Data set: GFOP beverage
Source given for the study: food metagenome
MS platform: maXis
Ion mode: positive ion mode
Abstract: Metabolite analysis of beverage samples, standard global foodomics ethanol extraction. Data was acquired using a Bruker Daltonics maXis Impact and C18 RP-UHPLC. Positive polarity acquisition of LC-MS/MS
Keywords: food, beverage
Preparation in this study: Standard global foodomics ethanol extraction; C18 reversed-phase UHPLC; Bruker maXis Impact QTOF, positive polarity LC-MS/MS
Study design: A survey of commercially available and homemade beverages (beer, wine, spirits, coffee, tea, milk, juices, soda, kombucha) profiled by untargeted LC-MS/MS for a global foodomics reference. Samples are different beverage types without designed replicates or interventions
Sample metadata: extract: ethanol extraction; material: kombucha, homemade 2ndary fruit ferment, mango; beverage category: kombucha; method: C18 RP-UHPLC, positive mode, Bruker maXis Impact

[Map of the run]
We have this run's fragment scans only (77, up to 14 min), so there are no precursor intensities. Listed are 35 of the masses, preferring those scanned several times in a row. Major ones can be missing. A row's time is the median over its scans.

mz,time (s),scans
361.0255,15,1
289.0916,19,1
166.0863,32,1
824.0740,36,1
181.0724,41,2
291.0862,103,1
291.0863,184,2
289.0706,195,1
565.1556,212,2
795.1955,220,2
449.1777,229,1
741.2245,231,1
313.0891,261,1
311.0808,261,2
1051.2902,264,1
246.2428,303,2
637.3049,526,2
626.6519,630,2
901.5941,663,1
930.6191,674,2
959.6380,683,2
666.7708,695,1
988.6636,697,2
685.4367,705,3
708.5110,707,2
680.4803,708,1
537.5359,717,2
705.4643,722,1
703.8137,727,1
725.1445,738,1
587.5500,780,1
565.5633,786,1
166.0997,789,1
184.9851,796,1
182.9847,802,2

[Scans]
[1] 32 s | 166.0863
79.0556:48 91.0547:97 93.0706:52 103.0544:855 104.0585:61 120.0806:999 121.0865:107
[M+H]+ of Phenylalanine (C9H11NO2); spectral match. NC(Cc1ccccc1)C(=O)O. Class: Organic acids and derivatives / Carboxylic acids and derivatives.
Peak formulas, by exact mass: 120.0806 C8H10N+ phenylalanine immonium; 103.0544 C8H7+ loss of CH5NO2; 93.0706 C7H9+ (*Cc1ccccc1); 91.0547 C7H7+ benzyl/tropylium

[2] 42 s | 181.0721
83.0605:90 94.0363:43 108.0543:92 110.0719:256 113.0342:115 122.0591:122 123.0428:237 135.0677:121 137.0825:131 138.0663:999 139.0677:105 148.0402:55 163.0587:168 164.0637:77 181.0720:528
[M+H]+ of Theobromine (C7H8N4O2); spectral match. Cn1cnc2c1c(=O)[nH]c(=O)n2C. Belongs to Imidazopyrimidines.
Peak formulas, by exact mass: 181.0720 precursor; 138.0663 C6H8N3O+ loss of HNCO; 137.0825 C6H9N4+ loss of CO2; 122.0591 C5H6N4+•; 113.0342 C4H5N2O2+ loss of C3H4N2; 110.0719 C5H8N3+ loss of C2HNO2; 83.0605 C4H7N2+ loss of C3H2N2O2

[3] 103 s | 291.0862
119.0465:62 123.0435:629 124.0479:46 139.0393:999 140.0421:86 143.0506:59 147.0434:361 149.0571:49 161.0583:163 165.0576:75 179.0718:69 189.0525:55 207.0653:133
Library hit: epicatechin; C15H14O6; [M+H]+; Oc1cc(O)c2c(c1)OC(c1ccc(O)c(O)c1)C(O)C2. Could also be 3`,4,4`,5,7-Pentahydroxyflavan (Oc1cc(O)c2c(c1)OC(c1ccc(O)c(O)c1)CC2O). Class: Phenylpropanoids and polyketides > Flavonoids.
Peak formulas, by exact mass: 207.0653 C11H11O4+ loss of C4H4O2; 147.0434 C9H7O2+; 139.0393 C7H7O3+; 123.0435 C7H7O2+

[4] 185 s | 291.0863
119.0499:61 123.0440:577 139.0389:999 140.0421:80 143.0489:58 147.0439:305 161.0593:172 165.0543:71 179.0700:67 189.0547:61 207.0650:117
C15H14O6, seen as [M+H]+. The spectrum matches epicatechin, Oc1cc(O)c2c(c1)OC(c1ccc(O)c(O)c1)C(O)C2 (MSI level 2). The isomer 3`,4,4`,5,7-Pentahydroxyflavan (Oc1cc(O)c2c(c1)OC(c1ccc(O)c(O)c1)CC2O) fits about as well. Class: Flavonoids.
Peak formulas, by exact mass: 207.0650 C11H11O4+ loss of C4H4O2; 189.0547 C11H9O3+; 179.0700 C10H11O3+; 165.0543 C9H9O3+; 161.0593 C10H9O2+; 147.0439 C9H7O2+; 143.0489 C10H7O+; 139.0389 C7H7O3+; 123.0440 C7H7O2+; 119.0499 C8H7O+

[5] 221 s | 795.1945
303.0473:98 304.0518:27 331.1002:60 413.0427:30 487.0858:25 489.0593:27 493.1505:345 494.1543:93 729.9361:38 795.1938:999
Likely formula C33H40O21 ([M+Na]+, ion C33H40NaO21+). (p = 0.95). Likely class: Flavonoids.
Peak formulas, by exact mass: 795.1938 precursor; 493.1505 C27H25O9+; 331.1002 C12H20NaO9+; 303.0473 C13H12NaO7+
Possible structures for C33H40O21 [M+Na]+ (probability): quercetin-3-O-glc-1-3-rham-1-6-glucoside, CC1OC(OCC2OC(Oc3c(-c4ccc(O)c(O)c4)oc4cc(O)cc(O)c4c3=O)C(O)C(O)C2O)C(O)C(OC2OC(CO)C(O)C(O)C2O)C1O (0.11); Quercetin 3-O-glucosylrutinoside, CC1OC(OCC2OC(Oc3c(-c4ccc(O)c(O)c4)oc4cc(O)cc(O)c4c3=O)C(O)C(O)C2O)C(O)C(O)C1OC1OC(CO)C(O)C(O)C1O (0.04); not listed (0.85)

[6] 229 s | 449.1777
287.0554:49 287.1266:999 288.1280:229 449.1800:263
Likely formula C21H30O9 ([M+Na]+, ion C21H30NaO9+). (p = 0.93).
Peak formulas, by exact mass: 449.1800 precursor; 287.1266 C15H20NaO4+

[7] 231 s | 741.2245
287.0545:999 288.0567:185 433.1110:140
Likely formula C33H40O19 ([M+H]+, ion C33H41O19+). (p = 1.00). Likely class: Flavonoids.
Peak formulas, by exact mass: 433.1110 C21H21O10+; 287.0545 C15H11O6+
Possible structures for C33H40O19 [M+H]+ (probability): CC1OC(Oc2cc(O)c3c(=O)c(OC4OC(C)C(O)C(O)C4OC4OC(CO)C(O)C(O)C4O)c(-c4ccc(O)cc4)oc3c2)C(O)C(O)C1O (0.13); CC1OC(Oc2cc(O)c3c(=O)c(OC4OC(C)C(OC5OC(CO)C(O)C(O)C5O)C(O)C4O)c(-c4ccc(O)cc4)oc3c2)C(O)C(O)C1O (0.13); Kaempferol-3-Glucoside-2''-Rhamnoside-7-Rhamnoside, CC1OC(Oc2cc(O)c3c(=O)c(OC4OC(CO)C(O)C(O)C4OC4OC(C)C(O)C(O)C4O)c(-c4ccc(O)cc4)oc3c2)C(O)C(O)C1O (0.08); CC1OC(Oc2c(-c3ccc(O)cc3)oc3cc(OC4OC(CO)C(O)C(O)C4OC4OC(C)C(O)C(O)C4O)cc(O)c3c2=O)C(O)C(O)C1O (0.08); not listed (0.58)

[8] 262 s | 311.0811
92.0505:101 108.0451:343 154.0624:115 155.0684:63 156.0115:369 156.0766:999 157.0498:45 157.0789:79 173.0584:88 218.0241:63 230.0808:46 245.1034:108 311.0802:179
[M+H]+ of C12H14N4O4S, probably Sulfadimethoxine, COc1cc(NS(=O)(=O)c2ccc(N)cc2)nc(OC)n1. (p = 0.79). Likely class: Benzene and substituted derivatives.
Peak formulas, by exact mass: 311.0802 precursor; 245.1034 C12H13N4O2+ loss of H2O2S; 218.0241 C6H8N3O4S+ (*S(=O)(=O)Nc1cc(OC)nc(OC)n1); 157.0498 C7H9O4+; 156.0766 C6H10N3O2+ (*Nc1cc(OC)nc(OC)n1); 156.0115 C6H6NO2S+ (*S(=O)(=O)c1ccc(N)cc1); 154.0624 C8H10O3+•; 108.0451 C6H6NO+; 92.0505 C6H6N+ (*c1ccc(N)cc1)
Possible structures for C12H14N4O4S [M+H]+ (probability): Sulfadimethoxine, COc1cc(NS(=O)(=O)c2ccc(N)cc2)nc(OC)n1 (0.79); sulphamoprine, COc1cc(OC)nc(NS(=O)(=O)c2ccc(N)cc2)n1 (0.09); Sulfadoxine, COc1ncnc(NS(=O)(=O)c2ccc(N)cc2)c1OC (0.05); not listed (0.07)

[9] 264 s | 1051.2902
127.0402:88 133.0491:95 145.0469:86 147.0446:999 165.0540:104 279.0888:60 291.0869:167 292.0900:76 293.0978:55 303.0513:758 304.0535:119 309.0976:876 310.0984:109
Likely formula C47H54O27 ([M+H]+, ion C47H55O27+). (p = 0.96). Likely class: Flavonoids.
Peak formulas, by exact mass: 309.0976 C15H17O7+; 303.0513 C15H11O7+; 291.0869 C15H15O6+; 165.0540 C9H9O3+; 147.0446 C9H7O2+; 133.0491 C5H9O4+
Possible structures for C47H54O27 [M+H]+ (probability): Camelliquercetiside A, CC1OC(OCC2OC(Oc3c(-c4ccc(O)c(O)c4)oc4cc(O)cc(O)c4c3=O)C(OC(=O)C=Cc3ccc(O)cc3)C(OC3OCC(O)C(O)C3O)C2O)C(O)C(OC2OC(CO)C(O)C(O)C2O)C1O (0.11); not listed (0.89)

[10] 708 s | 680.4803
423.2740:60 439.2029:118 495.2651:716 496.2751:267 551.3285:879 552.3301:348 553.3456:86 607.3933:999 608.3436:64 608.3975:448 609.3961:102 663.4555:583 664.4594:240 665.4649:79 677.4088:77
[M+NH4]+ of C42H63O4P, probably Tris(2,4-di-tert-butylphenyl)phosphate, CC(C)(C)c1ccc(OP(=O)(Oc2ccc(C(C)(C)C)cc2C(C)(C)C)Oc2ccc(C(C)(C)C)cc2C(C)(C)C)c(C(C)(C)C)c1. (p = 0.80). Likely class: Organic phosphoric acids and derivatives.
Peak formulas, by exact mass: 663.4555 C42H64O4P+ loss of NH3; 607.3933 C38H56O4P+ loss of C4H11N; 553.3456 C34H50O4P+; 551.3285 C34H48O4P+; 496.2751 C30H41O4P+•; 495.2651 C30H40O4P+; 439.2029 C26H32O4P+
Possible structures for C42H63O4P [M+NH4]+ (probability): Tris(2,4-di-tert-butylphenyl)phosphate, CC(C)(C)c1ccc(OP(=O)(Oc2ccc(C(C)(C)C)cc2C(C)(C)C)Oc2ccc(C(C)(C)C)cc2C(C)(C)C)c(C(C)(C)C)c1 (0.80); not listed (0.20)

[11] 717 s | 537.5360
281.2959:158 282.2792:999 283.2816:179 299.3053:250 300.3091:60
Tentatively N-[2-(hexadecanoylamino)ethyl]hexadecanamide, CCCCCCCCCCCCCCCC(=O)NCCNC(=O)CCCCCCCCCCCCCCC or a related isomer (C34H68N2O2, [M+H]+). (p = 0.68). Likely class: Fatty Acyls.
Peak formulas, by exact mass: 299.3053 C18H39N2O+; 282.2792 C18H36NO+; 281.2959 C18H37N2+

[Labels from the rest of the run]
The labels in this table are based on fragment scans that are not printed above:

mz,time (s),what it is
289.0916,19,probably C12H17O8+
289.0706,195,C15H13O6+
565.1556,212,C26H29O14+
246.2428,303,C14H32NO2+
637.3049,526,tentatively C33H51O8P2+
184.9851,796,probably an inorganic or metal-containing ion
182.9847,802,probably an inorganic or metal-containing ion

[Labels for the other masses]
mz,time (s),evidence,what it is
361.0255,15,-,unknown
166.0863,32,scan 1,"putatively Phenylalanine, C9H11NO2 [M+H]+"
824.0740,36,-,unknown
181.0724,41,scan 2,"putatively Theobromine, C7H8N4O2 [M+H]+"
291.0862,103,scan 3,"putatively epicatechin or an isomer, C15H14O6 [M+H]+"
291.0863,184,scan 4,"putatively epicatechin or an isomer, C15H14O6 [M+H]+"
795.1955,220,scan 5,probably C33H40O21 [M+Na]+
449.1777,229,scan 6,probably C21H30O9 [M+Na]+
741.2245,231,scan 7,probably C33H40O19 [M+H]+
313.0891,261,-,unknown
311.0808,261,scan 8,"likely Sulfadimethoxine, C12H14N4O4S [M+H]+, often an added standard"
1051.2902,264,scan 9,probably C47H54O27 [M+H]+
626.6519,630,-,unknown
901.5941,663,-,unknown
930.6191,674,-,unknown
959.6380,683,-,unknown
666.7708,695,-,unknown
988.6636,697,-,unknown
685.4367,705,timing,"probably [M+Na]+ of the molecule that gives 680.4803 (likely Tris(2,4-di-tert-butylphenyl)phosphate), usually a lab contaminant"
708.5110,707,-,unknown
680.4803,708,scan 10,"likely Tris(2,4-di-tert-butylphenyl)phosphate, C42H63O4P [M+NH4]+, usually a lab contaminant"
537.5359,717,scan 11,"tentatively N-[2-(hexadecanoylamino)ethyl]hexadecanamide or an isomer, C34H68N2O2 [M+H]+, usually a lab contaminant"
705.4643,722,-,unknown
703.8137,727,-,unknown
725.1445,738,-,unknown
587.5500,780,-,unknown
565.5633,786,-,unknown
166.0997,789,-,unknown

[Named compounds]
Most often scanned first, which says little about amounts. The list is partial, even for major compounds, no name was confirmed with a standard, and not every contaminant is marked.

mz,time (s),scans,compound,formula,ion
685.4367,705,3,"likely Tris(2,4-di-tert-butylphenyl)phosphate, usually a lab contaminant",C42H63O4P,probably [M+Na]+
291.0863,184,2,putatively epicatechin or an isomer,C15H14O6,[M+H]+
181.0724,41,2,putatively Theobromine,C7H8N4O2,[M+H]+
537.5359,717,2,"tentatively N-[2-(hexadecanoylamino)ethyl]hexadecanamide or an isomer, usually a lab contaminant",C34H68N2O2,[M+H]+
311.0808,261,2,"likely Sulfadimethoxine, often an added standard",C12H14N4O4S,[M+H]+
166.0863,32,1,putatively Phenylalanine,C9H11NO2,[M+H]+